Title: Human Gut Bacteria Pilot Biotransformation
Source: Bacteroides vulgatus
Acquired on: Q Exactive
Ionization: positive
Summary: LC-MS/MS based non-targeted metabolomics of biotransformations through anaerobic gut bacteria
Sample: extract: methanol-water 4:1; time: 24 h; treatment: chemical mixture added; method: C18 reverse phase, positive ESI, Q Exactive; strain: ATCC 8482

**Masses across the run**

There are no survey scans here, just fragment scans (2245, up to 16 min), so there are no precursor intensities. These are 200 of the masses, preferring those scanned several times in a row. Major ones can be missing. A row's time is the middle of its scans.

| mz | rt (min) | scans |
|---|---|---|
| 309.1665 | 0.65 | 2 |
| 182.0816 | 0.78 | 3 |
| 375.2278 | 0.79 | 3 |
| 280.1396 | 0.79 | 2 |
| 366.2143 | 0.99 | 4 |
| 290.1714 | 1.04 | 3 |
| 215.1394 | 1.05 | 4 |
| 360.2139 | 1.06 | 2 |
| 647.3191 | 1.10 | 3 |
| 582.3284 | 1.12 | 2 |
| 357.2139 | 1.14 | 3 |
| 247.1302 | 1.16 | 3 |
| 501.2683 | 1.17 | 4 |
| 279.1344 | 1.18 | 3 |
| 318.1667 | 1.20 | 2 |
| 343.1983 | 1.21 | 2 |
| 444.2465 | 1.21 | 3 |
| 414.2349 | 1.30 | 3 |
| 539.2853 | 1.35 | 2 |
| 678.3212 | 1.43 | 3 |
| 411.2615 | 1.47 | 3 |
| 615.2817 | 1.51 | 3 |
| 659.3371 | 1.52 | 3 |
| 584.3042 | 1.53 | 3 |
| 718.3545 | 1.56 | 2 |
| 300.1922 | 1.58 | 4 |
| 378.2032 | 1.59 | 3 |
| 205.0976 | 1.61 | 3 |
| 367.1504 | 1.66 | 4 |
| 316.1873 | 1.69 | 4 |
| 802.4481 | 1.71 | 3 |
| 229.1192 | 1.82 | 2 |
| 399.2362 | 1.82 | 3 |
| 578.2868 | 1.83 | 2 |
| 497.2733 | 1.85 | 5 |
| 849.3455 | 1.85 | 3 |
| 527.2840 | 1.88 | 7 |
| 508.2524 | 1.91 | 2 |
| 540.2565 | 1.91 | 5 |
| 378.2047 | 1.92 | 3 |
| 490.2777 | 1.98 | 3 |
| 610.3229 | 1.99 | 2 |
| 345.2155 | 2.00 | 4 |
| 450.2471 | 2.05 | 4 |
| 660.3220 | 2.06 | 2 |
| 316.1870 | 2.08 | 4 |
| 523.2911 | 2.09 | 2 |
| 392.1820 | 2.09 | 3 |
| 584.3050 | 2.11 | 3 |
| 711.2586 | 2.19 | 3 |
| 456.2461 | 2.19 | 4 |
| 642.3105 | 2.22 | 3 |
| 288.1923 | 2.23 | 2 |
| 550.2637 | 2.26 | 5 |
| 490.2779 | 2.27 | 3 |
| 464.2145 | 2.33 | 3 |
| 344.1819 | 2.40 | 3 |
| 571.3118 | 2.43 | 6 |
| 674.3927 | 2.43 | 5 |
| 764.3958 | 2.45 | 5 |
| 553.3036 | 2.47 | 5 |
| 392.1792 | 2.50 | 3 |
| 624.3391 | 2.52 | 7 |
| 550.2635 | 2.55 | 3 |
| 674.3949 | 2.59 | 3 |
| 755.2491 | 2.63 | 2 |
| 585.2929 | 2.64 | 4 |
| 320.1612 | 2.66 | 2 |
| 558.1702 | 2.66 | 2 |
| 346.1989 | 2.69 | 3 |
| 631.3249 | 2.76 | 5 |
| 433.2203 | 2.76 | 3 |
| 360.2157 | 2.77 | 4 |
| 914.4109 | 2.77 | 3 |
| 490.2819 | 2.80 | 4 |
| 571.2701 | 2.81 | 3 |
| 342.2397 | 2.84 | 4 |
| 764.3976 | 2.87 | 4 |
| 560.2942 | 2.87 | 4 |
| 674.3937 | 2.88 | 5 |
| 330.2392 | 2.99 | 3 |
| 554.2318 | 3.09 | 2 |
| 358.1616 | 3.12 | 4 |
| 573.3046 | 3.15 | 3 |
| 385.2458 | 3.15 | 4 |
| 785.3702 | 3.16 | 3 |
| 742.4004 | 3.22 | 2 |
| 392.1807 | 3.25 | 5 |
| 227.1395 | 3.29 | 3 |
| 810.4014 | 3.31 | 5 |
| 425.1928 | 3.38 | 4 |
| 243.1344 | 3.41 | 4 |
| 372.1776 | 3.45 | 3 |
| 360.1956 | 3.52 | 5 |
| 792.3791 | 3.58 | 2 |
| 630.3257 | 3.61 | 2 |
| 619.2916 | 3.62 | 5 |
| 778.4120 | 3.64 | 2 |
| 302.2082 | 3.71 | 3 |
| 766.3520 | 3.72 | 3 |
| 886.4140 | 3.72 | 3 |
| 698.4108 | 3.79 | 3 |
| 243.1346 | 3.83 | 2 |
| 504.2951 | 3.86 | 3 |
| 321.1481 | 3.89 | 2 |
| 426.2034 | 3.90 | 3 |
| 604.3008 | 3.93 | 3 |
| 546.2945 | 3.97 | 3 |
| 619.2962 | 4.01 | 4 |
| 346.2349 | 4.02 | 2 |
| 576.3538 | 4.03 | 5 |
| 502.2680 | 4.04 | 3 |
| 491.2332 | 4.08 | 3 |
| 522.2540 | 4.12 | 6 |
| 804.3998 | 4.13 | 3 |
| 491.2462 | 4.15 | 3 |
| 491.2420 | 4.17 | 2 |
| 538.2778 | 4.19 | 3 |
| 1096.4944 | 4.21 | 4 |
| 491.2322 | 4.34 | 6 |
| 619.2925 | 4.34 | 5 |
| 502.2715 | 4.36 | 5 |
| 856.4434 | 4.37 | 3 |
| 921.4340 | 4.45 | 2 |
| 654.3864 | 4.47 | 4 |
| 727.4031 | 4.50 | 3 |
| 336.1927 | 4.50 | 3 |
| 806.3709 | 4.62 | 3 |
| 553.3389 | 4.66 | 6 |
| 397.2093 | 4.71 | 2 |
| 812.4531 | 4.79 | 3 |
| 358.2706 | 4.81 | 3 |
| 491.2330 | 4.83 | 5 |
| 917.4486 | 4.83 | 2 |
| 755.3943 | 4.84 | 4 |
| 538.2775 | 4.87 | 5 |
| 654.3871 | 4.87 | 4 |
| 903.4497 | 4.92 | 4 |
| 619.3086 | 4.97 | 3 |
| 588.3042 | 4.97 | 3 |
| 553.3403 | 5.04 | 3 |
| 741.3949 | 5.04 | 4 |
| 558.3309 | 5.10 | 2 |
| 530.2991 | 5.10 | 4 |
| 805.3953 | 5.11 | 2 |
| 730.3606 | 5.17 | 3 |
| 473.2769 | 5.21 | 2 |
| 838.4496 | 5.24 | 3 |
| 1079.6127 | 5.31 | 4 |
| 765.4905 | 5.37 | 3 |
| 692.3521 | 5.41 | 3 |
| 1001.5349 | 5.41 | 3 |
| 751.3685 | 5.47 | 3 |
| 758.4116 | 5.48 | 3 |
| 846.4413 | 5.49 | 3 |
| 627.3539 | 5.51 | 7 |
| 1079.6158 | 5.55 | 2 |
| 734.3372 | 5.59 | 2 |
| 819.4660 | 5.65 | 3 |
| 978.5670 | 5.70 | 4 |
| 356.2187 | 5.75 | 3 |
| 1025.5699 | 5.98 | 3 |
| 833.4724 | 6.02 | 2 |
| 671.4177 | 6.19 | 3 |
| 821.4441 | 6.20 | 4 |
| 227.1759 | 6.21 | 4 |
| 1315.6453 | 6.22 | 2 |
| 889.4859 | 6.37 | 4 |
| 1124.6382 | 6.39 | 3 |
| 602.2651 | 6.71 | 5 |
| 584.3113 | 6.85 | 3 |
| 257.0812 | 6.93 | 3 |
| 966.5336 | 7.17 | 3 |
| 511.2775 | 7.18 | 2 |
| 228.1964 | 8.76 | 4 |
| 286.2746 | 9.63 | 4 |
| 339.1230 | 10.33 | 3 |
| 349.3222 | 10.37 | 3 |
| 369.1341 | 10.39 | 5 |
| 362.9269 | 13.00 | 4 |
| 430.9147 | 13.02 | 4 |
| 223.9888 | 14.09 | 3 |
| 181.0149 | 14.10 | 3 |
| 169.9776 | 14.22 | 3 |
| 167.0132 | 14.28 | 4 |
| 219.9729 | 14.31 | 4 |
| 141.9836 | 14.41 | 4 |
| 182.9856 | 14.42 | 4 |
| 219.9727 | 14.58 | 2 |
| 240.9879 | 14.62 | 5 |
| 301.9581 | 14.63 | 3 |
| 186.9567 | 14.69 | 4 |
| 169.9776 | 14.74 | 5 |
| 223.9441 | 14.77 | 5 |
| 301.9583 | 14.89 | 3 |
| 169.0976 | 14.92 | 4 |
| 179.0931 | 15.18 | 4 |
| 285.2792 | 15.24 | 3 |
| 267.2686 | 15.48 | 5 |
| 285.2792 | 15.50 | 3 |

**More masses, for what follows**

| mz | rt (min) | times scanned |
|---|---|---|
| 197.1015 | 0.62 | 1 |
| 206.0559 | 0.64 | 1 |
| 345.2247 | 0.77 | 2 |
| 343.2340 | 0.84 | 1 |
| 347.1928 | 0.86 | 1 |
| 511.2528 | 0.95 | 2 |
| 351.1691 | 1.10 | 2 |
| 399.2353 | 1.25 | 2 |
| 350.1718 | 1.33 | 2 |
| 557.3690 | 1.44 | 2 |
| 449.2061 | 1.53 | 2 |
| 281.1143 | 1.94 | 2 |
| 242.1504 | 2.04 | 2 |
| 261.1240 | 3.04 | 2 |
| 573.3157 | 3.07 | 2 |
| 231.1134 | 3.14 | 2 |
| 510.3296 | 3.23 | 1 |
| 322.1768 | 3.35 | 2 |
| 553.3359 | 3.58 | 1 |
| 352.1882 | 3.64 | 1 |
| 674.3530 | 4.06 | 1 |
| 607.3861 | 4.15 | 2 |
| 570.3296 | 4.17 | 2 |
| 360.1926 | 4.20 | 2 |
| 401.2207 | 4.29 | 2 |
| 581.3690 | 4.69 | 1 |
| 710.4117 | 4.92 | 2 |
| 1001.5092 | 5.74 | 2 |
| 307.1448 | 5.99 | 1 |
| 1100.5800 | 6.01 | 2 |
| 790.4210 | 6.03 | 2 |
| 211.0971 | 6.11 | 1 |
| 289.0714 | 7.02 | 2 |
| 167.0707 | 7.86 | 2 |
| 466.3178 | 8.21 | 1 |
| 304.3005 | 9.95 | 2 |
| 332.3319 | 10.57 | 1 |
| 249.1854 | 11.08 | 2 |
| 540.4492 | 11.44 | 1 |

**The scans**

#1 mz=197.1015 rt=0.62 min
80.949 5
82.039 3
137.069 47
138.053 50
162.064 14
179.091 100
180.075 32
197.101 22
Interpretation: Neutral formula C6H14N4O2 ([M+Na]+); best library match Arginine, SMILES N=C(N)NCCCC(N)C(=O)O. Isomers are not excluded. Belongs to Organic acids and derivatives / Carboxylic acids and derivatives.
Annotated peaks:
m/z 197.101 C6H14N4NaO2+ precursor
m/z 180.075 C6H11N3NaO2+
m/z 179.091 C6H12N4NaO+
m/z 138.053 C5H9NNaO2+
m/z 137.069 C5H10N2NaO+

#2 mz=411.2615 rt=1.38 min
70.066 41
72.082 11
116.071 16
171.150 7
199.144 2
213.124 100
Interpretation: [M+H]+ of C20H34N4O5; probably CC(C)C(N)C(=O)NC(C(=O)N1CCCC1C(=O)N1CCCC1C(=O)O)C(C)C or a near isomer. Likely class: Polypeptides.
Annotated peaks:
m/z 213.124 C10H17N2O3+
m/z 171.150 C9H19N2O+
m/z 116.071 C5H10NO2+
m/z 72.082 C4H10N+
m/z 70.066 C4H8N+

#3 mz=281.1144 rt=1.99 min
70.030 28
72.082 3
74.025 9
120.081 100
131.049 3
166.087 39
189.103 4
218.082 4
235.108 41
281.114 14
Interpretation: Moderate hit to Asp-Phe, NC(CC(=O)O)C(O)=NC(Cc1ccccc1)C(=O)O; C13H16N2O5 as [M+H]+. The formula is firmer than the structure. (Carboxylic acids and derivatives).
Annotated peaks:
m/z 281.114 C13H17N2O5+ precursor
m/z 235.108 C12H15N2O3+
m/z 166.087 C9H12NO2+
m/z 131.049 C9H7O+
m/z 120.081 C8H10N+
m/z 70.030 C3H4NO+

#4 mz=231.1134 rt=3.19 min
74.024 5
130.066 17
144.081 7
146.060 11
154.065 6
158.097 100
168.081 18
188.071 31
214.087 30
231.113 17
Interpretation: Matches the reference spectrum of Tetrahydroharman-3-carboxylic acid. Formula C13H14N2O2, ion [M+H]+, structure CC1NC(C(=O)O)Cc2c1[nH]c1ccccc21. Isomers are not excluded. Belongs to Alkaloids and derivatives > Harmala alkaloids.
Annotated peaks:
m/z 231.113 C13H15N2O2+ precursor
m/z 214.087 C13H12NO2+
m/z 188.071 C11H10NO2+
m/z 168.081 C12H10N+
m/z 158.097 C11H12N+
m/z 154.065 C11H8N+
m/z 146.060 C9H8NO+
m/z 144.081 C10H10N+
m/z 130.066 C9H8N+ indolylmethyl (quinolinium)
m/z 74.024 C2H4NO2+

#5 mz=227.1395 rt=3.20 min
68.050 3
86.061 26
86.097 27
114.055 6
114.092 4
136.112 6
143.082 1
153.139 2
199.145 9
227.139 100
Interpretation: C11H18N2O3, seen as [M+H]+. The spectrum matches cyclo(L-Leu-L-4-Hyp), CC(C)CC1NC(=O)C2CC(O)CN2C1=O (MSI level 2). Regioisomers cannot be ruled out by MS2. Belongs to Organic acids and derivatives / Carboxylic acids and derivatives.
Annotated peaks:
m/z 227.139 C11H19N2O3+ precursor
m/z 199.145 C10H19N2O2+
m/z 153.139 C9H17N2+
m/z 143.082 C6H11N2O2+
m/z 136.112 C9H14N+
m/z 114.092 C6H12NO+
m/z 114.055 C5H8NO2+
m/z 86.097 C5H12N+
m/z 86.061 C4H8NO+
m/z 68.050 C4H6N+

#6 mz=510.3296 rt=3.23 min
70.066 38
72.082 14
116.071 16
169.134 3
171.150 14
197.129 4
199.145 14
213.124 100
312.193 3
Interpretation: [M+H]+ of C25H43N5O6; probably CC(C)C(N)C(=O)NC(C(=O)NC(C(=O)N1CCCC1C(=O)N1CCCC1C(=O)O)C(C)C)C(C)C or a near isomer. Likely class: Polypeptides.
Annotated peaks:
m/z 213.124 C10H17N2O3+
m/z 199.145 C10H19N2O2+
m/z 171.150 C9H19N2O+
m/z 116.071 C5H10NO2+
m/z 72.082 C4H10N+
m/z 70.066 C4H8N+

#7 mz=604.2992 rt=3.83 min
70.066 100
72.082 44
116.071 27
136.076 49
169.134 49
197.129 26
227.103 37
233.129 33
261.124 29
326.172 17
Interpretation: [M+H]+ of C29H41N5O9; probably beta-casochemotide-1, CC(C)C(NC(=O)C1CCCN1C(=O)C(N)Cc1ccc(O)cc1)C(=O)NC(CCC(=O)O)C(=O)N1CCCC1C(=O)O or a near isomer. Likely class: Polypeptides.
Annotated peaks:
m/z 326.172 C15H24N3O5+
m/z 261.124 C14H17N2O3+
m/z 233.129 C13H17N2O2+
m/z 227.103 C10H15N2O4+
m/z 197.129 C10H17N2O2+
m/z 169.134 C9H17N2O+
m/z 136.076 C8H10NO+
m/z 116.071 C5H10NO2+
m/z 72.082 C4H10N+
m/z 70.066 C4H8N+

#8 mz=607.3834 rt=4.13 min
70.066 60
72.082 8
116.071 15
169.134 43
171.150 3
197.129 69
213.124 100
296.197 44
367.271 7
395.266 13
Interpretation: [M+H]+ of C30H50N6O7; a weak lead is CC(C)C(NC(=O)C1CCCN1)C(=O)NC(C(=O)NC(C(=O)N1CCCC1C(=O)N1CCCC1C(=O)O)C(C)C)C(C)C or something close to it. Likely class: Polypeptides.
Annotated peaks:
m/z 395.266 C20H35N4O4+
m/z 296.197 C15H26N3O3+
m/z 213.124 C10H17N2O3+
m/z 197.129 C10H17N2O2+
m/z 169.134 C9H17N2O+
m/z 116.071 C5H10NO2+
m/z 72.082 C4H10N+
m/z 70.066 C4H8N+

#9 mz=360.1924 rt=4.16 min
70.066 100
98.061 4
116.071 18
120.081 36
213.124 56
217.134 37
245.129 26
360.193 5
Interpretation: [M+H]+ of C19H25N3O4; probably Phe-Pro-Pro, NC(Cc1ccccc1)C(=O)N1CCCC1C(=O)N1CCCC1C(=O)O or a near isomer. Likely class: Polypeptides.
Annotated peaks:
m/z 360.193 C19H26N3O4+ precursor
m/z 245.129 C14H17N2O2+
m/z 217.134 C13H17N2O+
m/z 213.124 C10H17N2O3+
m/z 120.081 C8H10N+
m/z 116.071 C5H10NO2+
m/z 98.061 C5H8NO+
m/z 70.066 C4H8N+

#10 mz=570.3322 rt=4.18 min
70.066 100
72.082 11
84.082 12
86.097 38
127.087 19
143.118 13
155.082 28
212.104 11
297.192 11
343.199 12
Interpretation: [2M+NH4]+ of C15H20N2O3; probably Cyclo(Tyr-Leu), CC(C)CC1NC(=O)C(Cc2ccc(O)cc2)NC1=O or a near isomer. Another ion of the same compound would help confirm this.
Annotated peaks:
m/z 343.199 C15H27N4O5+
m/z 297.192 C14H25N4O3+
m/z 212.104 C9H14N3O3+
m/z 155.082 C7H11N2O2+
m/z 143.118 C7H15N2O+
m/z 127.087 C6H11N2O+
m/z 86.097 C5H12N+
m/z 84.082 C5H10N+
m/z 72.082 C4H10N+
m/z 70.066 C4H8N+

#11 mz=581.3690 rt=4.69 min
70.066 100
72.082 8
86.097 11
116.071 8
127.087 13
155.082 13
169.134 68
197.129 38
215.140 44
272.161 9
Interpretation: [M+H]+ of C28H48N6O7; a weak lead is CC(C)CC(NC(=O)C(NC(=O)C1CCCN1)C(C)C)C(=O)NCC(=O)N1CCCC1C(=O)NC(C(=O)O)C(C)C or something close to it. Likely class: Polypeptides.
Possible structures for C28H48N6O7 [M+H]+ (probability):
42% CC(C)CC(NC(=O)C(NC(=O)C1CCCN1)C(C)C)C(=O)NCC(=O)N1CCCC1C(=O)NC(C(=O)O)C(C)C
58% other
Annotated peaks:
m/z 272.161 C12H22N3O4+
m/z 215.140 C10H19N2O3+
m/z 197.129 C10H17N2O2+
m/z 169.134 C9H17N2O+
m/z 155.082 C7H11N2O2+
m/z 127.087 C6H11N2O+
m/z 116.071 C5H10NO2+
m/z 86.097 C5H12N+
m/z 72.082 C4H10N+
m/z 70.066 C4H8N+

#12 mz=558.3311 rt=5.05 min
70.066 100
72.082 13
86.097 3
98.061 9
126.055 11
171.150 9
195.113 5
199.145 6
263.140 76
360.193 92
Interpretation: [M+H]+ of C29H43N5O6; probably CC(C)C(N)C(=O)NC(C(=O)N1CCCC1C(=O)N1CCCC1C(=O)NC(Cc1ccccc1)C(=O)O)C(C)C or a near isomer. Likely class: Polypeptides.
Annotated peaks:
m/z 360.193 C19H26N3O4+
m/z 263.140 C14H19N2O3+
m/z 199.145 C10H19N2O2+
m/z 195.113 C10H15N2O2+
m/z 171.150 C9H19N2O+
m/z 126.055 C6H8NO2+
m/z 98.061 C5H8NO+
m/z 72.082 C4H10N+
m/z 70.066 C4H8N+

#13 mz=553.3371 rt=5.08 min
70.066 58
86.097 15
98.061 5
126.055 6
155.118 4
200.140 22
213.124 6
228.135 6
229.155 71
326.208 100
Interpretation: [M+H]+ of C26H44N6O7; a weak lead is CCC(C)C(NC(=O)C(N)CC(N)=O)C(=O)N1CCCC1C(=O)N1CCCC1C(=O)NC(CC(C)C)C(=O)O or something close to it. Likely class: Polypeptides. This scan alone may not settle the call.
Annotated peaks:
m/z 326.208 C16H28N3O4+
m/z 229.155 C11H21N2O3+
m/z 228.135 C10H18N3O3+
m/z 213.124 C10H17N2O3+
m/z 200.140 C9H18N3O2+
m/z 155.118 C8H15N2O+
m/z 126.055 C6H8NO2+
m/z 98.061 C5H8NO+
m/z 86.097 C5H12N+
m/z 70.066 C4H8N+

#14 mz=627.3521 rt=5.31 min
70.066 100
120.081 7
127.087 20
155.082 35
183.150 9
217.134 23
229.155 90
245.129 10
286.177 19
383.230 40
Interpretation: [M+H]+ of C32H46N6O7; probably Isoleucine, L-prolyl-phenylalanyl-prolylglycyl-prolyl-, CCC(C)C(NC(=O)C1CCCN1C(=O)CNC(=O)C1CCCN1C(=O)C(Cc1ccccc1)NC(=O)C1CCCN1)C(=O)O or a near isomer. Likely class: Polypeptides.
Annotated peaks:
m/z 383.230 C18H31N4O5+
m/z 286.177 C13H24N3O4+
m/z 245.129 C14H17N2O2+
m/z 229.155 C11H21N2O3+
m/z 217.134 C13H17N2O+
m/z 183.150 C10H19N2O+
m/z 155.082 C7H11N2O2+
m/z 127.087 C6H11N2O+
m/z 120.081 C8H10N+
m/z 70.066 C4H8N+

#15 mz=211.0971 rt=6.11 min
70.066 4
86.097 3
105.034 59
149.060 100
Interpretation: Likely 2-(2-Hydroxyethoxy)ethyl benzoate, O=C(OCCOCCO)c1ccccc1 (C11H14O4, [M+H]+). Likely class: Benzene and substituted derivatives.
Possible structures for C11H14O4 [M+H]+ (probability):
75% 2-(2-Hydroxyethoxy)ethyl benzoate, O=C(OCCOCCO)c1ccccc1
25% other
Annotated peaks:
m/z 149.060 C9H9O2+ (piece *CCOC(=O)c1ccccc1)
m/z 105.034 C7H5O+ benzoyl

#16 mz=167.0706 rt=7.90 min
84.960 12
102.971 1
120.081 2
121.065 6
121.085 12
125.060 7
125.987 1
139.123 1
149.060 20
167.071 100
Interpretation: [M+H]+ of C9H10O3; best candidate, uncertain: Paeonol, COc1ccc(C(C)=O)c(O)c1. Likely class: Organooxygen compounds.
Possible structures for C9H10O3 [M+H]+ (probability):
68% Paeonol, COc1ccc(C(C)=O)c(O)c1
5% 2'-Hydroxy-5'-methoxyacetophenone, COc1ccc(O)c(C(C)=O)c1
5% COc1cccc(O)c1C(C)=O
22% other
Annotated peaks:
m/z 167.071 C9H11O3+ precursor
m/z 149.060 C9H9O2+
m/z 125.060 C7H9O2+
m/z 121.065 C8H9O+

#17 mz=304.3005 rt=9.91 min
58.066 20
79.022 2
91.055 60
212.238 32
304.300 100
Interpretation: [M]+ of C21H38N: Benzododecinium, CCCCCCCCCCCC[N+](C)(C)Cc1ccccc1, or an isomer much like it. Likely class: Benzene and substituted derivatives.
Annotated peaks:
m/z 304.300 C21H38N+ precursor
m/z 212.238 C14H30N+
m/z 91.055 C7H7+
m/z 58.066 C3H8N+

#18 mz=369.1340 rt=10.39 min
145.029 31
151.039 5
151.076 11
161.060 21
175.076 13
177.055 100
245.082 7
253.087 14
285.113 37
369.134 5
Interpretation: Neutral formula C21H20O6 ([M+H]+); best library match curcumin, SMILES COc1cc(C=CC(=O)CC(=O)C=Cc2ccc(O)c(OC)c2)ccc1O. The isomer COc1cc(C=CC(=O)C=C(O)C=Cc2ccc(O)c(OC)c2)ccc1O fits about as well. Compound class: Phenylpropanoids and polyketides / Diarylheptanoids.
Annotated peaks:
m/z 369.134 C21H21O6+ precursor
m/z 285.113 C17H17O4+
m/z 253.087 C16H13O3+
m/z 245.082 C14H13O4+
m/z 177.055 C10H9O3+
m/z 175.076 C11H11O2+
m/z 161.060 C10H9O2+
m/z 151.076 C9H11O2+
m/z 151.039 C8H7O3+
m/z 145.029 C9H5O2+

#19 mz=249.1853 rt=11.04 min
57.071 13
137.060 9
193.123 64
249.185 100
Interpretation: Likely 3',5'-Bis(tert-butyl)-4'-hydroxyacetophenone, CC(=O)c1cc(C(C)(C)C)c(O)c(C(C)(C)C)c1 (C16H24O2, [M+H]+).
Possible structures for C16H24O2 [M+H]+ (probability):
76% 3',5'-Bis(tert-butyl)-4'-hydroxyacetophenone, CC(=O)c1cc(C(C)(C)C)c(O)c(C(C)(C)C)c1
3% 1-(3,5-ditert-butyl-2-hydroxyphenyl)ethanone, CC(=O)c1cc(C(C)(C)C)cc(C(C)(C)C)c1O
3% 7-tert-butyl-2,2,8-trimethyl-3,4-dihydrochromen-6-ol, Cc1c2c(cc(O)c1C(C)(C)C)CCC(C)(C)O2
18% other
Annotated peaks:
m/z 249.185 C16H25O2+ precursor
m/z 193.123 C12H17O2+ (piece *c1cc(C(C)=O)cc(C(C)(C)C)c1O)
m/z 137.060 C8H9O2+
m/z 57.071 C4H9+ (piece *C(C)(C)C)

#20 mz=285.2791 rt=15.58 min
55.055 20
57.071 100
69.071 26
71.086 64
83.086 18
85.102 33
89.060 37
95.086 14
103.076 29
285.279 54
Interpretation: [M+H]+ of C18H36O2; probably stearic acid, CCCCCCCCCCCCCCCCCC(=O)O or a near isomer. Likely class: Fatty Acyls.
Possible structures for C18H36O2 [M+H]+ (probability):
40% stearic acid, CCCCCCCCCCCCCCCCCC(=O)O
6% ethyl hexadecanoate, CCCCCCCCCCCCCCCC(=O)OCC
54% other
Annotated peaks:
m/z 285.279 C18H37O2+ precursor
m/z 103.076 C5H11O2+
m/z 95.086 C7H11+
m/z 85.102 C6H13+
m/z 83.086 C6H11+
m/z 71.086 C5H11+
m/z 69.071 C5H9+
m/z 57.071 C4H9+
m/z 55.055 C4H7+

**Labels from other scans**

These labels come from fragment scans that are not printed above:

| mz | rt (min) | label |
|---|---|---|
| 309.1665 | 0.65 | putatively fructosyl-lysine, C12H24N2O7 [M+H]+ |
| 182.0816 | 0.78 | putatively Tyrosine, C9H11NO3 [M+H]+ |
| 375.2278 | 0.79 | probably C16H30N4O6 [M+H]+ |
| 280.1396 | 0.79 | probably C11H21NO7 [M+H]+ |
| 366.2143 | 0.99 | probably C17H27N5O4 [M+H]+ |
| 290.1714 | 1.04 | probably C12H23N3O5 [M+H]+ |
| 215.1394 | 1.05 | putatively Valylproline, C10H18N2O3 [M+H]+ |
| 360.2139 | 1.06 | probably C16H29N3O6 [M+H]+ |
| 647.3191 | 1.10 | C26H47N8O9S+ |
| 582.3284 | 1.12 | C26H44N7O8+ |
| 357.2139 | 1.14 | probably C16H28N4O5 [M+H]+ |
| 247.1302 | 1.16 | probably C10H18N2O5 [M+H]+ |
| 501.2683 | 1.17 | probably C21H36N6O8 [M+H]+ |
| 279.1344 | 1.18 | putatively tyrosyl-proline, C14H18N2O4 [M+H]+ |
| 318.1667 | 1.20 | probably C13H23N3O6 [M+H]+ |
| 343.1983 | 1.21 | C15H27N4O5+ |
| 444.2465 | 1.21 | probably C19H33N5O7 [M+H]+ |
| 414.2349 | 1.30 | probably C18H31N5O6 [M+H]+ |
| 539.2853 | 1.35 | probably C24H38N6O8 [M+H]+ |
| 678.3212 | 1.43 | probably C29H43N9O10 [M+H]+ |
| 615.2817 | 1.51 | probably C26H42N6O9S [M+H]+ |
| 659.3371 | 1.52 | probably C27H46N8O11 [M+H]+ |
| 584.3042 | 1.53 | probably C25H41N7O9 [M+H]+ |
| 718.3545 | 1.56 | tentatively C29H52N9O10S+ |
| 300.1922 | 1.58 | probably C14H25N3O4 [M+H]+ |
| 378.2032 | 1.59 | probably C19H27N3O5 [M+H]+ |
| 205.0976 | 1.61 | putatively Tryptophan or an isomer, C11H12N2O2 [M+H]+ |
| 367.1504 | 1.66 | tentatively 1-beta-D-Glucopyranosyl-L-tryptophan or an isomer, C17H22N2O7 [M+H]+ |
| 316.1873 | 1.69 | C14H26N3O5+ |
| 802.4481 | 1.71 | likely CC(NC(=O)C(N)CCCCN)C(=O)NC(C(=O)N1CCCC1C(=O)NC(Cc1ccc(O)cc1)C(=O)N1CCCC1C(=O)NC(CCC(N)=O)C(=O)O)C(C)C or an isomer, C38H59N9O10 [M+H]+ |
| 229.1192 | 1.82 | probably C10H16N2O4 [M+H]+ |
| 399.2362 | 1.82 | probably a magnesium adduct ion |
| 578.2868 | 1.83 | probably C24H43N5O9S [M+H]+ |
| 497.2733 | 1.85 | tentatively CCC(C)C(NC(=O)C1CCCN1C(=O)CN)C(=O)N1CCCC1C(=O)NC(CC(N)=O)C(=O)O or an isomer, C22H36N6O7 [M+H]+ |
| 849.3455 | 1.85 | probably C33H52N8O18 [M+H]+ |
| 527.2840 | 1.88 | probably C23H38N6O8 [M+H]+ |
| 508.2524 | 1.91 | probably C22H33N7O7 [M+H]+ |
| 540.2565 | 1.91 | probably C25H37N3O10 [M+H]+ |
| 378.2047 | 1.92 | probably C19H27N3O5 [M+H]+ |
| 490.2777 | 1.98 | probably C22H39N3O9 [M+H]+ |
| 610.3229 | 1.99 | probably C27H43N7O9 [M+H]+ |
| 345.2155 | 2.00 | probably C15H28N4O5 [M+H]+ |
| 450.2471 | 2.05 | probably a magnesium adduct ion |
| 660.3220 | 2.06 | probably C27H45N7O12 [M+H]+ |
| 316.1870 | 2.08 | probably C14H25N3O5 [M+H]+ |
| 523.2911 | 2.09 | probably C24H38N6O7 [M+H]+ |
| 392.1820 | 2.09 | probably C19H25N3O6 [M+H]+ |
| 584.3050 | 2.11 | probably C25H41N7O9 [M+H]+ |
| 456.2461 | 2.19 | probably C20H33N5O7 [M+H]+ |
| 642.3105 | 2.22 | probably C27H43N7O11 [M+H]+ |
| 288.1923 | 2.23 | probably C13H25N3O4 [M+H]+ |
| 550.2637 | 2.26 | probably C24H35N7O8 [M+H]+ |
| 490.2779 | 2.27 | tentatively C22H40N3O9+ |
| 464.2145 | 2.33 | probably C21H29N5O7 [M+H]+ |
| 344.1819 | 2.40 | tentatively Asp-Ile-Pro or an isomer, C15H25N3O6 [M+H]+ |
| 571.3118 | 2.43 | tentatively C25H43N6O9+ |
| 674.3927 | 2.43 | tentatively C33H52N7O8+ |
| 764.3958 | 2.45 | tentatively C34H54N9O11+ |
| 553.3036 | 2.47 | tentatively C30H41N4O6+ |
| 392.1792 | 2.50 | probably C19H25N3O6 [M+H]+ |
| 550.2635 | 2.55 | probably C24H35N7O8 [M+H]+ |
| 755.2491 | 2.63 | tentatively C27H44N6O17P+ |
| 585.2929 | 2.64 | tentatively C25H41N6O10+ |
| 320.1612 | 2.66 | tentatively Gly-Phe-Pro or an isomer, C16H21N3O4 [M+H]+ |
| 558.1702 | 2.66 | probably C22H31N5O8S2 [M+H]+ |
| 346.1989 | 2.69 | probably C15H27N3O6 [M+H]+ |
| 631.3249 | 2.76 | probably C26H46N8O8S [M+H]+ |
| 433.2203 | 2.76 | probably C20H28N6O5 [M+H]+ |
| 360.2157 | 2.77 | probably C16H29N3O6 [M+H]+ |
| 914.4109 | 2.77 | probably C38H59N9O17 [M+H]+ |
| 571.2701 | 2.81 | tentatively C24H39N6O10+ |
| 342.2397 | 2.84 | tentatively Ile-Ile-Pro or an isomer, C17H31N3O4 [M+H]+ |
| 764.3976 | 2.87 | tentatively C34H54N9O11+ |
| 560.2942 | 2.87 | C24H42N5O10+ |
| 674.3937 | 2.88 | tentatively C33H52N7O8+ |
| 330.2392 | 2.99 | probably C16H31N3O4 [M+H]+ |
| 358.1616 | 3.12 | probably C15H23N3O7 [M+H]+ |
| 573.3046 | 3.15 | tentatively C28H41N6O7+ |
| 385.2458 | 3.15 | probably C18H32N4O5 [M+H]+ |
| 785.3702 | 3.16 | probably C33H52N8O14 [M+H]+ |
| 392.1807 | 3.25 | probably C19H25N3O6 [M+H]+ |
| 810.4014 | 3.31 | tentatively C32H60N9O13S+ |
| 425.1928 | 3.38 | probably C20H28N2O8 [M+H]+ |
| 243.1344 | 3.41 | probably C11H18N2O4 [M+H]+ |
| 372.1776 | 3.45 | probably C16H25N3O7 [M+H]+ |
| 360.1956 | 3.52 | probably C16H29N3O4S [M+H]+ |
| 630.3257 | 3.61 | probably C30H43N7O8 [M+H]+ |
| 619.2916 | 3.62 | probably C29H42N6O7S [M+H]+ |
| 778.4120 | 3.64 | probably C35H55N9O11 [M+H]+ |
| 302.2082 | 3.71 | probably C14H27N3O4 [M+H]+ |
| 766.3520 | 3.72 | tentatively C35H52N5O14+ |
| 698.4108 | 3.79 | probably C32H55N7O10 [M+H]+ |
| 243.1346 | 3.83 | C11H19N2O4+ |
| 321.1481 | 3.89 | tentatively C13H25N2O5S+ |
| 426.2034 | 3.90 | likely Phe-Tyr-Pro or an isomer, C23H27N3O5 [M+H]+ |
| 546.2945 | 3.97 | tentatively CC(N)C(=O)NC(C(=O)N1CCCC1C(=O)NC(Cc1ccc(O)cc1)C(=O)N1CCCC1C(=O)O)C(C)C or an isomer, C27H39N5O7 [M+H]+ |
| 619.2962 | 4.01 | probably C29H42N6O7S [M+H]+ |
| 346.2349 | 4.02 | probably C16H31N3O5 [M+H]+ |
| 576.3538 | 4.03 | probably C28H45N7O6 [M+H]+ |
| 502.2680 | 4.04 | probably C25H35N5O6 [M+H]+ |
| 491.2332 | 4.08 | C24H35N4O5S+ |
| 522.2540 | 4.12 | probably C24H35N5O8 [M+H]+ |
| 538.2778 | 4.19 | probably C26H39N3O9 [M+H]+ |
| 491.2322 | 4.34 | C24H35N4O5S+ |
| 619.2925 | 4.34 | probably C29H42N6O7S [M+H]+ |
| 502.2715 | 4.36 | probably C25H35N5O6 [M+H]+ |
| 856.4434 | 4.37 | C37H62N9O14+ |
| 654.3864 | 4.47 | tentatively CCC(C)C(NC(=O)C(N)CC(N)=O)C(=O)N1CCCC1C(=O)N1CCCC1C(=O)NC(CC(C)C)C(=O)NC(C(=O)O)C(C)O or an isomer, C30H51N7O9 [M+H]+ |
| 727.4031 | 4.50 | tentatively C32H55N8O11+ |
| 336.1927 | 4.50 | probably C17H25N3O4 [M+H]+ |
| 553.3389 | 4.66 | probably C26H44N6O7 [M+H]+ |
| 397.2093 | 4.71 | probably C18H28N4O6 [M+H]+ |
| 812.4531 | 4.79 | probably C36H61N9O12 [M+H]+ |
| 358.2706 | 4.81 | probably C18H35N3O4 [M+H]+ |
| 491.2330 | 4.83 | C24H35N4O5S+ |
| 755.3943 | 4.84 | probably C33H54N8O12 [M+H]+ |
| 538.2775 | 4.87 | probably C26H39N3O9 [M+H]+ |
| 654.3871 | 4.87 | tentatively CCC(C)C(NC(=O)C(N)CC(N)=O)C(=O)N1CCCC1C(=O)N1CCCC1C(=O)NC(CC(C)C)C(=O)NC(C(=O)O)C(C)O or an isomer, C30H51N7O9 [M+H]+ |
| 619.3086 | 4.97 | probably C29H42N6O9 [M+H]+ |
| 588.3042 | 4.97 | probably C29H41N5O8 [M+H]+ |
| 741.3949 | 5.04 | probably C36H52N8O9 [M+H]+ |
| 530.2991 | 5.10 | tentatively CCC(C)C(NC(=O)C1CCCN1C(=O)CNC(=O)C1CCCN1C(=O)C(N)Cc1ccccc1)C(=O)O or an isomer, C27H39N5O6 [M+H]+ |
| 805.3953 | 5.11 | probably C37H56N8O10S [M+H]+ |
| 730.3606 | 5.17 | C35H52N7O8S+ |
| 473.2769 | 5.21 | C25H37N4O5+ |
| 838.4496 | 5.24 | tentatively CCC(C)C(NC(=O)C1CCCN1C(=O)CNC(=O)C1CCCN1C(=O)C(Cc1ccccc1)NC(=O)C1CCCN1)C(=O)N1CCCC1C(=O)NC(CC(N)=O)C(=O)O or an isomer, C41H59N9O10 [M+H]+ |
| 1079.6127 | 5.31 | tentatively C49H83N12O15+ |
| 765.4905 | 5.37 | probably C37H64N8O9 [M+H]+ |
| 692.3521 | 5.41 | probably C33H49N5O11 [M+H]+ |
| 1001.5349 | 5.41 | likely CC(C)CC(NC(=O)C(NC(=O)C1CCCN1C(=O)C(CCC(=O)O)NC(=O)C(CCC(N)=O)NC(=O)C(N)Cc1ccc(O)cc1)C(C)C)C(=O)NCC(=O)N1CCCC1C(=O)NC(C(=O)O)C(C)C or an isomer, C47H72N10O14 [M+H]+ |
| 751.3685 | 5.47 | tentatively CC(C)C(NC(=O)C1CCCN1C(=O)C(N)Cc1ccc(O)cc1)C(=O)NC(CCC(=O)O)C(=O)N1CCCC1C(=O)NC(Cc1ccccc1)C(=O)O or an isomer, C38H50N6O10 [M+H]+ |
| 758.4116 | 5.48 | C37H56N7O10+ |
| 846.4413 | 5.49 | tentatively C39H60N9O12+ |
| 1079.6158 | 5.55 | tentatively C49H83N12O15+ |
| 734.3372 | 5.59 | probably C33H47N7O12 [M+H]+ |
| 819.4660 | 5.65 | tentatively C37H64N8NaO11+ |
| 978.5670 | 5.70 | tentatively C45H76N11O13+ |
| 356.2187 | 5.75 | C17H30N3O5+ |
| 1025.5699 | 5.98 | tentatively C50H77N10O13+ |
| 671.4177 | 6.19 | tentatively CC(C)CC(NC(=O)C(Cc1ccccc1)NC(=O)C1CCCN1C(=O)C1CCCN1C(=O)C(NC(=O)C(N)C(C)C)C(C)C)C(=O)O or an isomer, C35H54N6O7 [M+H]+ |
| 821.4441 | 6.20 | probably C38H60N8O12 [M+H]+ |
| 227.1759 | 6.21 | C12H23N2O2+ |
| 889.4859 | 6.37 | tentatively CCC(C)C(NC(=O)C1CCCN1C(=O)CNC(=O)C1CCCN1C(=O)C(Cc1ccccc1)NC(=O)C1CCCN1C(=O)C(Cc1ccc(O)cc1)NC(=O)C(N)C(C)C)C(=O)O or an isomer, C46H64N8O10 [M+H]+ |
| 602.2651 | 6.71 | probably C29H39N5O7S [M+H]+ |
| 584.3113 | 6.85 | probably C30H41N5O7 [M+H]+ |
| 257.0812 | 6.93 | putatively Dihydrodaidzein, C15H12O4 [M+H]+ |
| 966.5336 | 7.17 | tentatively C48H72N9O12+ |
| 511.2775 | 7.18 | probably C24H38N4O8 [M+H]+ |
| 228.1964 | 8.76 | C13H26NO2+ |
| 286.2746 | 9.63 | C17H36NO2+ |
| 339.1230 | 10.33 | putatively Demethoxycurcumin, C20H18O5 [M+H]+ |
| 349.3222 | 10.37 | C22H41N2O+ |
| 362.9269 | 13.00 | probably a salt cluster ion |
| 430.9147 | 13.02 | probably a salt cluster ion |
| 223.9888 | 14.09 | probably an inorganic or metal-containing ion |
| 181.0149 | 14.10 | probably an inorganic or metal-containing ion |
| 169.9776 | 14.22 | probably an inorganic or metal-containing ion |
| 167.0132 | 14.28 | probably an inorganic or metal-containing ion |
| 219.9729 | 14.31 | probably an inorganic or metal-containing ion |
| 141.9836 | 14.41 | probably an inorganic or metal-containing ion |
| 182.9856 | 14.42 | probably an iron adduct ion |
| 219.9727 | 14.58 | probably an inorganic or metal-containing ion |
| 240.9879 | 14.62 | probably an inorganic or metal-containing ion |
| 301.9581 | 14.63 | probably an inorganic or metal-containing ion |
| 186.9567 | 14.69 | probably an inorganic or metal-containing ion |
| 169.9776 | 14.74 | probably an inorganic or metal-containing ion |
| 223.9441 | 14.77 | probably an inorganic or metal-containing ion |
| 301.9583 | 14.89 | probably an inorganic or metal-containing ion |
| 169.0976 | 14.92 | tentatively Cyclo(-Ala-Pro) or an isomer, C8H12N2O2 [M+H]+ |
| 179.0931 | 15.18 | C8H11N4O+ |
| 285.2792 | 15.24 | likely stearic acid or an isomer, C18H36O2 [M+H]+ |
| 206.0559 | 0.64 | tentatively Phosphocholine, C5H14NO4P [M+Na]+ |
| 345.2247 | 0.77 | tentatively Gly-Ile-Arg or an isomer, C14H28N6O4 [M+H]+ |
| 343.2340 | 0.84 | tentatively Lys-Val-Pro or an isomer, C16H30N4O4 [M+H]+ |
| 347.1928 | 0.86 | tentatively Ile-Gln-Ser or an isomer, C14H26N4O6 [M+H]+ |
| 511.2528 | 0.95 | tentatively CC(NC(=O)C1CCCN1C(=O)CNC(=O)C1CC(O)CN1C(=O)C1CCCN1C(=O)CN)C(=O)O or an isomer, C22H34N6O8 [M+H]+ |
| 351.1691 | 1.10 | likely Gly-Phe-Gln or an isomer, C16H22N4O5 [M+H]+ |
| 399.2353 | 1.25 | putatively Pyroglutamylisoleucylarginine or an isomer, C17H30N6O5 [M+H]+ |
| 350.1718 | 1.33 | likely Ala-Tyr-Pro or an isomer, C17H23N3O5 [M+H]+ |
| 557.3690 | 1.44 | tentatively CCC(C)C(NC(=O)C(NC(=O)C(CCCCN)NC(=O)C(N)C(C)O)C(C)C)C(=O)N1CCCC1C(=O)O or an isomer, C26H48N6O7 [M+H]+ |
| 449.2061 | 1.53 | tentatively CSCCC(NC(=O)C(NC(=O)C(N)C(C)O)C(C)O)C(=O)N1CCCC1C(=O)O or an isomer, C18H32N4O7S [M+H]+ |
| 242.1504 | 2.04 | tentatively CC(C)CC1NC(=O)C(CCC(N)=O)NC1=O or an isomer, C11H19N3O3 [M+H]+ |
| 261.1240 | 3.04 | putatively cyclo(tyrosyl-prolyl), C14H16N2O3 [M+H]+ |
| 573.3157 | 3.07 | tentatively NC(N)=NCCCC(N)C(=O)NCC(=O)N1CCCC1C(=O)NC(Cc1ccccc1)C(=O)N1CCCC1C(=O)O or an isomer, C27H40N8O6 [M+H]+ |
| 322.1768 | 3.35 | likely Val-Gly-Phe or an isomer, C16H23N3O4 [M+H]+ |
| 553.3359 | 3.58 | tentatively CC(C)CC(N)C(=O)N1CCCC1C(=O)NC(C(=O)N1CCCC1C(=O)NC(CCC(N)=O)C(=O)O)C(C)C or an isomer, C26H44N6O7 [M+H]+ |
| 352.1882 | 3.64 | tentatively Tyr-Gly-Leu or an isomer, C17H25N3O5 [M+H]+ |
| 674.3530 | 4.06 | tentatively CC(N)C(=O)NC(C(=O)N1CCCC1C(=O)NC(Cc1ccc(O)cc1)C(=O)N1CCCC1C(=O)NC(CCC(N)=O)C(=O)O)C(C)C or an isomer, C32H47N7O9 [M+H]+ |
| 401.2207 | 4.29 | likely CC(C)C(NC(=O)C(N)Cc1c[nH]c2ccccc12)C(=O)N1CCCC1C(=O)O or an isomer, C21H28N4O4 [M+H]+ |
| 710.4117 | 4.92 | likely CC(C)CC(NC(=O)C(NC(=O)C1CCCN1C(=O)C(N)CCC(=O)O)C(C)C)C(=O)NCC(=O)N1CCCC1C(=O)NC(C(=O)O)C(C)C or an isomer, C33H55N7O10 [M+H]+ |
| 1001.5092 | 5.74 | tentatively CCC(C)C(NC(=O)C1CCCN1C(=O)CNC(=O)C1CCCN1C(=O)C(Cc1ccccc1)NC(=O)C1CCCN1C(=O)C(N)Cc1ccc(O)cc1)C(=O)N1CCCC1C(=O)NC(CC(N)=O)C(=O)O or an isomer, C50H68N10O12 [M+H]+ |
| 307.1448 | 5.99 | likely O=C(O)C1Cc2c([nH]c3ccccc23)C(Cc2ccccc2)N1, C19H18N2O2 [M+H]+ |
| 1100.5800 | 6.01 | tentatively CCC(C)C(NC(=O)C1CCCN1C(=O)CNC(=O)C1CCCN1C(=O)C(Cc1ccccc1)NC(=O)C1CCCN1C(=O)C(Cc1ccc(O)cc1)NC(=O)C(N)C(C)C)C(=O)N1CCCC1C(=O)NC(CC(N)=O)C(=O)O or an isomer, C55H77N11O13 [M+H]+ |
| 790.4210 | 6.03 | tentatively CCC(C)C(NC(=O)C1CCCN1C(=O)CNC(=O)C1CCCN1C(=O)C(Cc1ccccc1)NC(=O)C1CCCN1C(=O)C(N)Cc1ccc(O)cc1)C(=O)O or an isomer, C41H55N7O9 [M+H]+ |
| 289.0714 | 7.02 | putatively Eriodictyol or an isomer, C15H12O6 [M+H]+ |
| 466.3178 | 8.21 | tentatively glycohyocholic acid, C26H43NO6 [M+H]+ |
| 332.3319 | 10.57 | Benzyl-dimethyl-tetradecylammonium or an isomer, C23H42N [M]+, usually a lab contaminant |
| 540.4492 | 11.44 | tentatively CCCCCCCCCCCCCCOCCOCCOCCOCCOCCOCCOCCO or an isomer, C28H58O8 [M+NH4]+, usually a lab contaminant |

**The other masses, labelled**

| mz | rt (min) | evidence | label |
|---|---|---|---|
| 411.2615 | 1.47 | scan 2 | likely CC(C)C(N)C(=O)NC(C(=O)N1CCCC1C(=O)N1CCCC1C(=O)O)C(C)C or an isomer, C20H34N4O5 [M+H]+ |
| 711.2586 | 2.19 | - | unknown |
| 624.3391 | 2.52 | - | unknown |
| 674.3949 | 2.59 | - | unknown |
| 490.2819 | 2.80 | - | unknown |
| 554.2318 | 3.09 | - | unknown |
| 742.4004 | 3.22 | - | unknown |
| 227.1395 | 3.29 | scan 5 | putatively cyclo(L-Leu-L-4-Hyp) or an isomer, C11H18N2O3 [M+H]+ |
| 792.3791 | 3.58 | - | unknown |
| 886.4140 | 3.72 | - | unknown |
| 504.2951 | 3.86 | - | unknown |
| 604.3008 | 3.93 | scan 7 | likely beta-casochemotide-1 or an isomer, C29H41N5O9 [M+H]+ |
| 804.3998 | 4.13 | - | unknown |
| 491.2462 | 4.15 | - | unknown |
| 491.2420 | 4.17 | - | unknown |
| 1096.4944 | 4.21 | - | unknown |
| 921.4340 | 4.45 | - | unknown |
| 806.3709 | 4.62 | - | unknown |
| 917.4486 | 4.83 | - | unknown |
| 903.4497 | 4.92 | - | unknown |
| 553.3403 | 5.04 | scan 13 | tentatively CCC(C)C(NC(=O)C(N)CC(N)=O)C(=O)N1CCCC1C(=O)N1CCCC1C(=O)NC(CC(C)C)C(=O)O or an isomer, C26H44N6O7 [M+H]+ |
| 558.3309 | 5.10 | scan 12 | likely CC(C)C(N)C(=O)NC(C(=O)N1CCCC1C(=O)N1CCCC1C(=O)NC(Cc1ccccc1)C(=O)O)C(C)C or an isomer, C29H43N5O6 [M+H]+ |
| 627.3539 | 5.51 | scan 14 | likely Isoleucine, L-prolyl-phenylalanyl-prolylglycyl-prolyl- or an isomer, C32H46N6O7 [M+H]+ |
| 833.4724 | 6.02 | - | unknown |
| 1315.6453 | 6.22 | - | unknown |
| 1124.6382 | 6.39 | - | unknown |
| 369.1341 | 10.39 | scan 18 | putatively curcumin or an isomer, C21H20O6 [M+H]+ |
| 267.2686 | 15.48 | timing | probably [M+H-H2O]+ of the molecule that gives 285.2792 (likely stearic acid or an isomer) |
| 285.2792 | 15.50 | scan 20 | likely stearic acid or an isomer, C18H36O2 [M+H]+ |
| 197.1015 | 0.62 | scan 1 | putatively Arginine, C6H14N4O2 [M+Na]+ |
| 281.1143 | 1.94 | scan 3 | tentatively Asp-Phe or an isomer, C13H16N2O5 [M+H]+ |
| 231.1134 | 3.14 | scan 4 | putatively Tetrahydroharman-3-carboxylic acid, C13H14N2O2 [M+H]+ |
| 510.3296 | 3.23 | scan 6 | likely CC(C)C(N)C(=O)NC(C(=O)NC(C(=O)N1CCCC1C(=O)N1CCCC1C(=O)O)C(C)C)C(C)C or an isomer, C25H43N5O6 [M+H]+ |
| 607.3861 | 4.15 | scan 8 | tentatively CC(C)C(NC(=O)C1CCCN1)C(=O)NC(C(=O)NC(C(=O)N1CCCC1C(=O)N1CCCC1C(=O)O)C(C)C)C(C)C or an isomer, C30H50N6O7 [M+H]+ |
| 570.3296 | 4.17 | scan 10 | likely Cyclo(Tyr-Leu) or an isomer, C15H20N2O3 [2M+NH4]+ |
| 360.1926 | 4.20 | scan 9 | likely Phe-Pro-Pro or an isomer, C19H25N3O4 [M+H]+ |
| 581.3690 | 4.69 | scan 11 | tentatively CC(C)CC(NC(=O)C(NC(=O)C1CCCN1)C(C)C)C(=O)NCC(=O)N1CCCC1C(=O)NC(C(=O)O)C(C)C or an isomer, C28H48N6O7 [M+H]+ |
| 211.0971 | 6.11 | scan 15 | likely 2-(2-Hydroxyethoxy)ethyl benzoate, C11H14O4 [M+H]+, usually a lab contaminant |
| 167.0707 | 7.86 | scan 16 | tentatively Paeonol, C9H10O3 [M+H]+ |
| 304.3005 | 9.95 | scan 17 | Benzododecinium or an isomer, C21H38N [M]+, usually a lab contaminant |
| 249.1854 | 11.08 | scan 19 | likely 3',5'-Bis(tert-butyl)-4'-hydroxyacetophenone, C16H24O2 [M+H]+, usually a lab contaminant |

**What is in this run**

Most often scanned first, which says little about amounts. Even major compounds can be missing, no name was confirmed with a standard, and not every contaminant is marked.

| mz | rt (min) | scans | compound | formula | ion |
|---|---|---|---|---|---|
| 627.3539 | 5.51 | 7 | likely Isoleucine, L-prolyl-phenylalanyl-prolylglycyl-prolyl- or an isomer | C32H46N6O7 | [M+H]+ |
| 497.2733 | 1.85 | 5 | tentatively CCC(C)C(NC(=O)C1CCCN1C(=O)CN)C(=O)N1CCCC1C(=O)NC(CC(N)=O)C(=O)O or an isomer | C22H36N6O7 | [M+H]+ |
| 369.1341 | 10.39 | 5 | putatively curcumin or an isomer | C21H20O6 | [M+H]+ |
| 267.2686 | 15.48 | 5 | likely stearic acid or an isomer | C18H36O2 | probably [M+H-H2O]+ |
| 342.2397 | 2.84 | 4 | tentatively Ile-Ile-Pro or an isomer | C17H31N3O4 | [M+H]+ |
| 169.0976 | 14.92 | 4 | tentatively Cyclo(-Ala-Pro) or an isomer | C8H12N2O2 | [M+H]+ |
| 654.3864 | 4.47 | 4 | tentatively CCC(C)C(NC(=O)C(N)CC(N)=O)C(=O)N1CCCC1C(=O)N1CCCC1C(=O)NC(CC(C)C)C(=O)NC(C(=O)O)C(C)O or an isomer | C30H51N7O9 | [M+H]+ |
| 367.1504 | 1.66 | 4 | tentatively 1-beta-D-Glucopyranosyl-L-tryptophan or an isomer | C17H22N2O7 | [M+H]+ |
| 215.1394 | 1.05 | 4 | putatively Valylproline | C10H18N2O3 | [M+H]+ |
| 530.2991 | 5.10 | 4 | tentatively CCC(C)C(NC(=O)C1CCCN1C(=O)CNC(=O)C1CCCN1C(=O)C(N)Cc1ccccc1)C(=O)O or an isomer | C27H39N5O6 | [M+H]+ |
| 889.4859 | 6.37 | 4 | tentatively CCC(C)C(NC(=O)C1CCCN1C(=O)CNC(=O)C1CCCN1C(=O)C(Cc1ccccc1)NC(=O)C1CCCN1C(=O)C(Cc1ccc(O)cc1)NC(=O)C(N)C(C)C)C(=O)O or an isomer | C46H64N8O10 | [M+H]+ |
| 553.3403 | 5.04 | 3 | tentatively CCC(C)C(NC(=O)C(N)CC(N)=O)C(=O)N1CCCC1C(=O)N1CCCC1C(=O)NC(CC(C)C)C(=O)O or an isomer | C26H44N6O7 | [M+H]+ |
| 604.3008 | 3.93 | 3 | likely beta-casochemotide-1 or an isomer | C29H41N5O9 | [M+H]+ |
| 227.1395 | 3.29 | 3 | putatively cyclo(L-Leu-L-4-Hyp) or an isomer | C11H18N2O3 | [M+H]+ |
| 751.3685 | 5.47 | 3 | tentatively CC(C)C(NC(=O)C1CCCN1C(=O)C(N)Cc1ccc(O)cc1)C(=O)NC(CCC(=O)O)C(=O)N1CCCC1C(=O)NC(Cc1ccccc1)C(=O)O or an isomer | C38H50N6O10 | [M+H]+ |
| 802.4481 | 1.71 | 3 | likely CC(NC(=O)C(N)CCCCN)C(=O)NC(C(=O)N1CCCC1C(=O)NC(Cc1ccc(O)cc1)C(=O)N1CCCC1C(=O)NC(CCC(N)=O)C(=O)O)C(C)C or an isomer | C38H59N9O10 | [M+H]+ |
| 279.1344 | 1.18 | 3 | putatively tyrosyl-proline | C14H18N2O4 | [M+H]+ |
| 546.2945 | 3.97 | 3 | tentatively CC(N)C(=O)NC(C(=O)N1CCCC1C(=O)NC(Cc1ccc(O)cc1)C(=O)N1CCCC1C(=O)O)C(C)C or an isomer | C27H39N5O7 | [M+H]+ |
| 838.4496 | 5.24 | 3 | tentatively CCC(C)C(NC(=O)C1CCCN1C(=O)CNC(=O)C1CCCN1C(=O)C(Cc1ccccc1)NC(=O)C1CCCN1)C(=O)N1CCCC1C(=O)NC(CC(N)=O)C(=O)O or an isomer | C41H59N9O10 | [M+H]+ |
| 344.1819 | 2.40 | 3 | tentatively Asp-Ile-Pro or an isomer | C15H25N3O6 | [M+H]+ |
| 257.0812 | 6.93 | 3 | putatively Dihydrodaidzein | C15H12O4 | [M+H]+ |
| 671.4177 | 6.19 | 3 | tentatively CC(C)CC(NC(=O)C(Cc1ccccc1)NC(=O)C1CCCN1C(=O)C1CCCN1C(=O)C(NC(=O)C(N)C(C)C)C(C)C)C(=O)O or an isomer | C35H54N6O7 | [M+H]+ |
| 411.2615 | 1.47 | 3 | likely CC(C)C(N)C(=O)NC(C(=O)N1CCCC1C(=O)N1CCCC1C(=O)O)C(C)C or an isomer | C20H34N4O5 | [M+H]+ |
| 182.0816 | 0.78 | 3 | putatively Tyrosine | C9H11NO3 | [M+H]+ |
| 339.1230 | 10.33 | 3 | putatively Demethoxycurcumin | C20H18O5 | [M+H]+ |
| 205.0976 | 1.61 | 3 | putatively Tryptophan or an isomer | C11H12N2O2 | [M+H]+ |
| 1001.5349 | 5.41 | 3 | likely CC(C)CC(NC(=O)C(NC(=O)C1CCCN1C(=O)C(CCC(=O)O)NC(=O)C(CCC(N)=O)NC(=O)C(N)Cc1ccc(O)cc1)C(C)C)C(=O)NCC(=O)N1CCCC1C(=O)NC(C(=O)O)C(C)C or an isomer | C47H72N10O14 | [M+H]+ |
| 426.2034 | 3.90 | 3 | likely Phe-Tyr-Pro or an isomer | C23H27N3O5 | [M+H]+ |
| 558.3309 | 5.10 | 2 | likely CC(C)C(N)C(=O)NC(C(=O)N1CCCC1C(=O)N1CCCC1C(=O)NC(Cc1ccccc1)C(=O)O)C(C)C or an isomer | C29H43N5O6 | [M+H]+ |
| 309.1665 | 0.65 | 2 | putatively fructosyl-lysine | C12H24N2O7 | [M+H]+ |
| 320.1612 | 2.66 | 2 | tentatively Gly-Phe-Pro or an isomer | C16H21N3O4 | [M+H]+ |
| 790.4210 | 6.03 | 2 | tentatively CCC(C)C(NC(=O)C1CCCN1C(=O)CNC(=O)C1CCCN1C(=O)C(Cc1ccccc1)NC(=O)C1CCCN1C(=O)C(N)Cc1ccc(O)cc1)C(=O)O or an isomer | C41H55N7O9 | [M+H]+ |
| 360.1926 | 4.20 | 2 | likely Phe-Pro-Pro or an isomer | C19H25N3O4 | [M+H]+ |
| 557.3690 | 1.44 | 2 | tentatively CCC(C)C(NC(=O)C(NC(=O)C(CCCCN)NC(=O)C(N)C(C)O)C(C)C)C(=O)N1CCCC1C(=O)O or an isomer | C26H48N6O7 | [M+H]+ |
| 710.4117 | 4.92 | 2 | likely CC(C)CC(NC(=O)C(NC(=O)C1CCCN1C(=O)C(N)CCC(=O)O)C(C)C)C(=O)NCC(=O)N1CCCC1C(=O)NC(C(=O)O)C(C)C or an isomer | C33H55N7O10 | [M+H]+ |
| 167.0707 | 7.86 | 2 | tentatively Paeonol | C9H10O3 | [M+H]+ |
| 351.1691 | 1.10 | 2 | likely Gly-Phe-Gln or an isomer | C16H22N4O5 | [M+H]+ |
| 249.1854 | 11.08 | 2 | likely 3',5'-Bis(tert-butyl)-4'-hydroxyacetophenone, usually a lab contaminant | C16H24O2 | [M+H]+ |
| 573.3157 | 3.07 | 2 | tentatively NC(N)=NCCCC(N)C(=O)NCC(=O)N1CCCC1C(=O)NC(Cc1ccccc1)C(=O)N1CCCC1C(=O)O or an isomer | C27H40N8O6 | [M+H]+ |
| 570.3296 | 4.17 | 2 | likely Cyclo(Tyr-Leu) or an isomer | C15H20N2O3 | [2M+NH4]+ |
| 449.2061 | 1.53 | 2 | tentatively CSCCC(NC(=O)C(NC(=O)C(N)C(C)O)C(C)O)C(=O)N1CCCC1C(=O)O or an isomer | C18H32N4O7S | [M+H]+ |
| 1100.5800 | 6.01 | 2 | tentatively CCC(C)C(NC(=O)C1CCCN1C(=O)CNC(=O)C1CCCN1C(=O)C(Cc1ccccc1)NC(=O)C1CCCN1C(=O)C(Cc1ccc(O)cc1)NC(=O)C(N)C(C)C)C(=O)N1CCCC1C(=O)NC(CC(N)=O)C(=O)O or an isomer | C55H77N11O13 | [M+H]+ |
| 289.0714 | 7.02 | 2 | putatively Eriodictyol or an isomer | C15H12O6 | [M+H]+ |
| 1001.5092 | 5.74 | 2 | tentatively CCC(C)C(NC(=O)C1CCCN1C(=O)CNC(=O)C1CCCN1C(=O)C(Cc1ccccc1)NC(=O)C1CCCN1C(=O)C(N)Cc1ccc(O)cc1)C(=O)N1CCCC1C(=O)NC(CC(N)=O)C(=O)O or an isomer | C50H68N10O12 | [M+H]+ |
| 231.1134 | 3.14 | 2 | putatively Tetrahydroharman-3-carboxylic acid | C13H14N2O2 | [M+H]+ |
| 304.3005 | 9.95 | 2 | Benzododecinium or an isomer, usually a lab contaminant | C21H38N | [M]+ |
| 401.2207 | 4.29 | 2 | likely CC(C)C(NC(=O)C(N)Cc1c[nH]c2ccccc12)C(=O)N1CCCC1C(=O)O or an isomer | C21H28N4O4 | [M+H]+ |
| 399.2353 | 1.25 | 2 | putatively Pyroglutamylisoleucylarginine or an isomer | C17H30N6O5 | [M+H]+ |
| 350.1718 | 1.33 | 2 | likely Ala-Tyr-Pro or an isomer | C17H23N3O5 | [M+H]+ |
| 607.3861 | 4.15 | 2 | tentatively CC(C)C(NC(=O)C1CCCN1)C(=O)NC(C(=O)NC(C(=O)N1CCCC1C(=O)N1CCCC1C(=O)O)C(C)C)C(C)C or an isomer | C30H50N6O7 | [M+H]+ |
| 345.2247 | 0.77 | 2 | tentatively Gly-Ile-Arg or an isomer | C14H28N6O4 | [M+H]+ |
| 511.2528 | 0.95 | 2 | tentatively CC(NC(=O)C1CCCN1C(=O)CNC(=O)C1CC(O)CN1C(=O)C1CCCN1C(=O)CN)C(=O)O or an isomer | C22H34N6O8 | [M+H]+ |
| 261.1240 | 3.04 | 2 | putatively cyclo(tyrosyl-prolyl) | C14H16N2O3 | [M+H]+ |
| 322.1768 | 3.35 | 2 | likely Val-Gly-Phe or an isomer | C16H23N3O4 | [M+H]+ |
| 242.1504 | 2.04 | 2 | tentatively CC(C)CC1NC(=O)C(CCC(N)=O)NC1=O or an isomer | C11H19N3O3 | [M+H]+ |
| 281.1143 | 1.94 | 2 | tentatively Asp-Phe or an isomer | C13H16N2O5 | [M+H]+ |
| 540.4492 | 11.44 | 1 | tentatively CCCCCCCCCCCCCCOCCOCCOCCOCCOCCOCCOCCO or an isomer, usually a lab contaminant | C28H58O8 | [M+NH4]+ |
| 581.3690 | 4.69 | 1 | tentatively CC(C)CC(NC(=O)C(NC(=O)C1CCCN1)C(C)C)C(=O)NCC(=O)N1CCCC1C(=O)NC(C(=O)O)C(C)C or an isomer | C28H48N6O7 | [M+H]+ |
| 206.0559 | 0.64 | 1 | tentatively Phosphocholine | C5H14NO4P | [M+Na]+ |
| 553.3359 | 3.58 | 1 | tentatively CC(C)CC(N)C(=O)N1CCCC1C(=O)NC(C(=O)N1CCCC1C(=O)NC(CCC(N)=O)C(=O)O)C(C)C or an isomer | C26H44N6O7 | [M+H]+ |
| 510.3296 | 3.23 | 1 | likely CC(C)C(N)C(=O)NC(C(=O)NC(C(=O)N1CCCC1C(=O)N1CCCC1C(=O)O)C(C)C)C(C)C or an isomer | C25H43N5O6 | [M+H]+ |
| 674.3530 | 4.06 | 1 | tentatively CC(N)C(=O)NC(C(=O)N1CCCC1C(=O)NC(Cc1ccc(O)cc1)C(=O)N1CCCC1C(=O)NC(CCC(N)=O)C(=O)O)C(C)C or an isomer | C32H47N7O9 | [M+H]+ |
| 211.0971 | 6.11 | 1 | likely 2-(2-Hydroxyethoxy)ethyl benzoate, usually a lab contaminant | C11H14O4 | [M+H]+ |
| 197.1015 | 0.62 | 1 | putatively Arginine | C6H14N4O2 | [M+Na]+ |
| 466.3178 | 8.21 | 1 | tentatively glycohyocholic acid | C26H43NO6 | [M+H]+ |
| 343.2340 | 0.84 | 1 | tentatively Lys-Val-Pro or an isomer | C16H30N4O4 | [M+H]+ |
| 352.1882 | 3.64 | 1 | tentatively Tyr-Gly-Leu or an isomer | C17H25N3O5 | [M+H]+ |
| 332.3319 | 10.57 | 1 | Benzyl-dimethyl-tetradecylammonium or an isomer, usually a lab contaminant | C23H42N | [M]+ |
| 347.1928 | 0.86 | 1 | tentatively Ile-Gln-Ser or an isomer | C14H26N4O6 | [M+H]+ |
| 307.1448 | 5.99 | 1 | likely O=C(O)C1Cc2c([nH]c3ccccc23)C(Cc2ccccc2)N1 | C19H18N2O2 | [M+H]+ |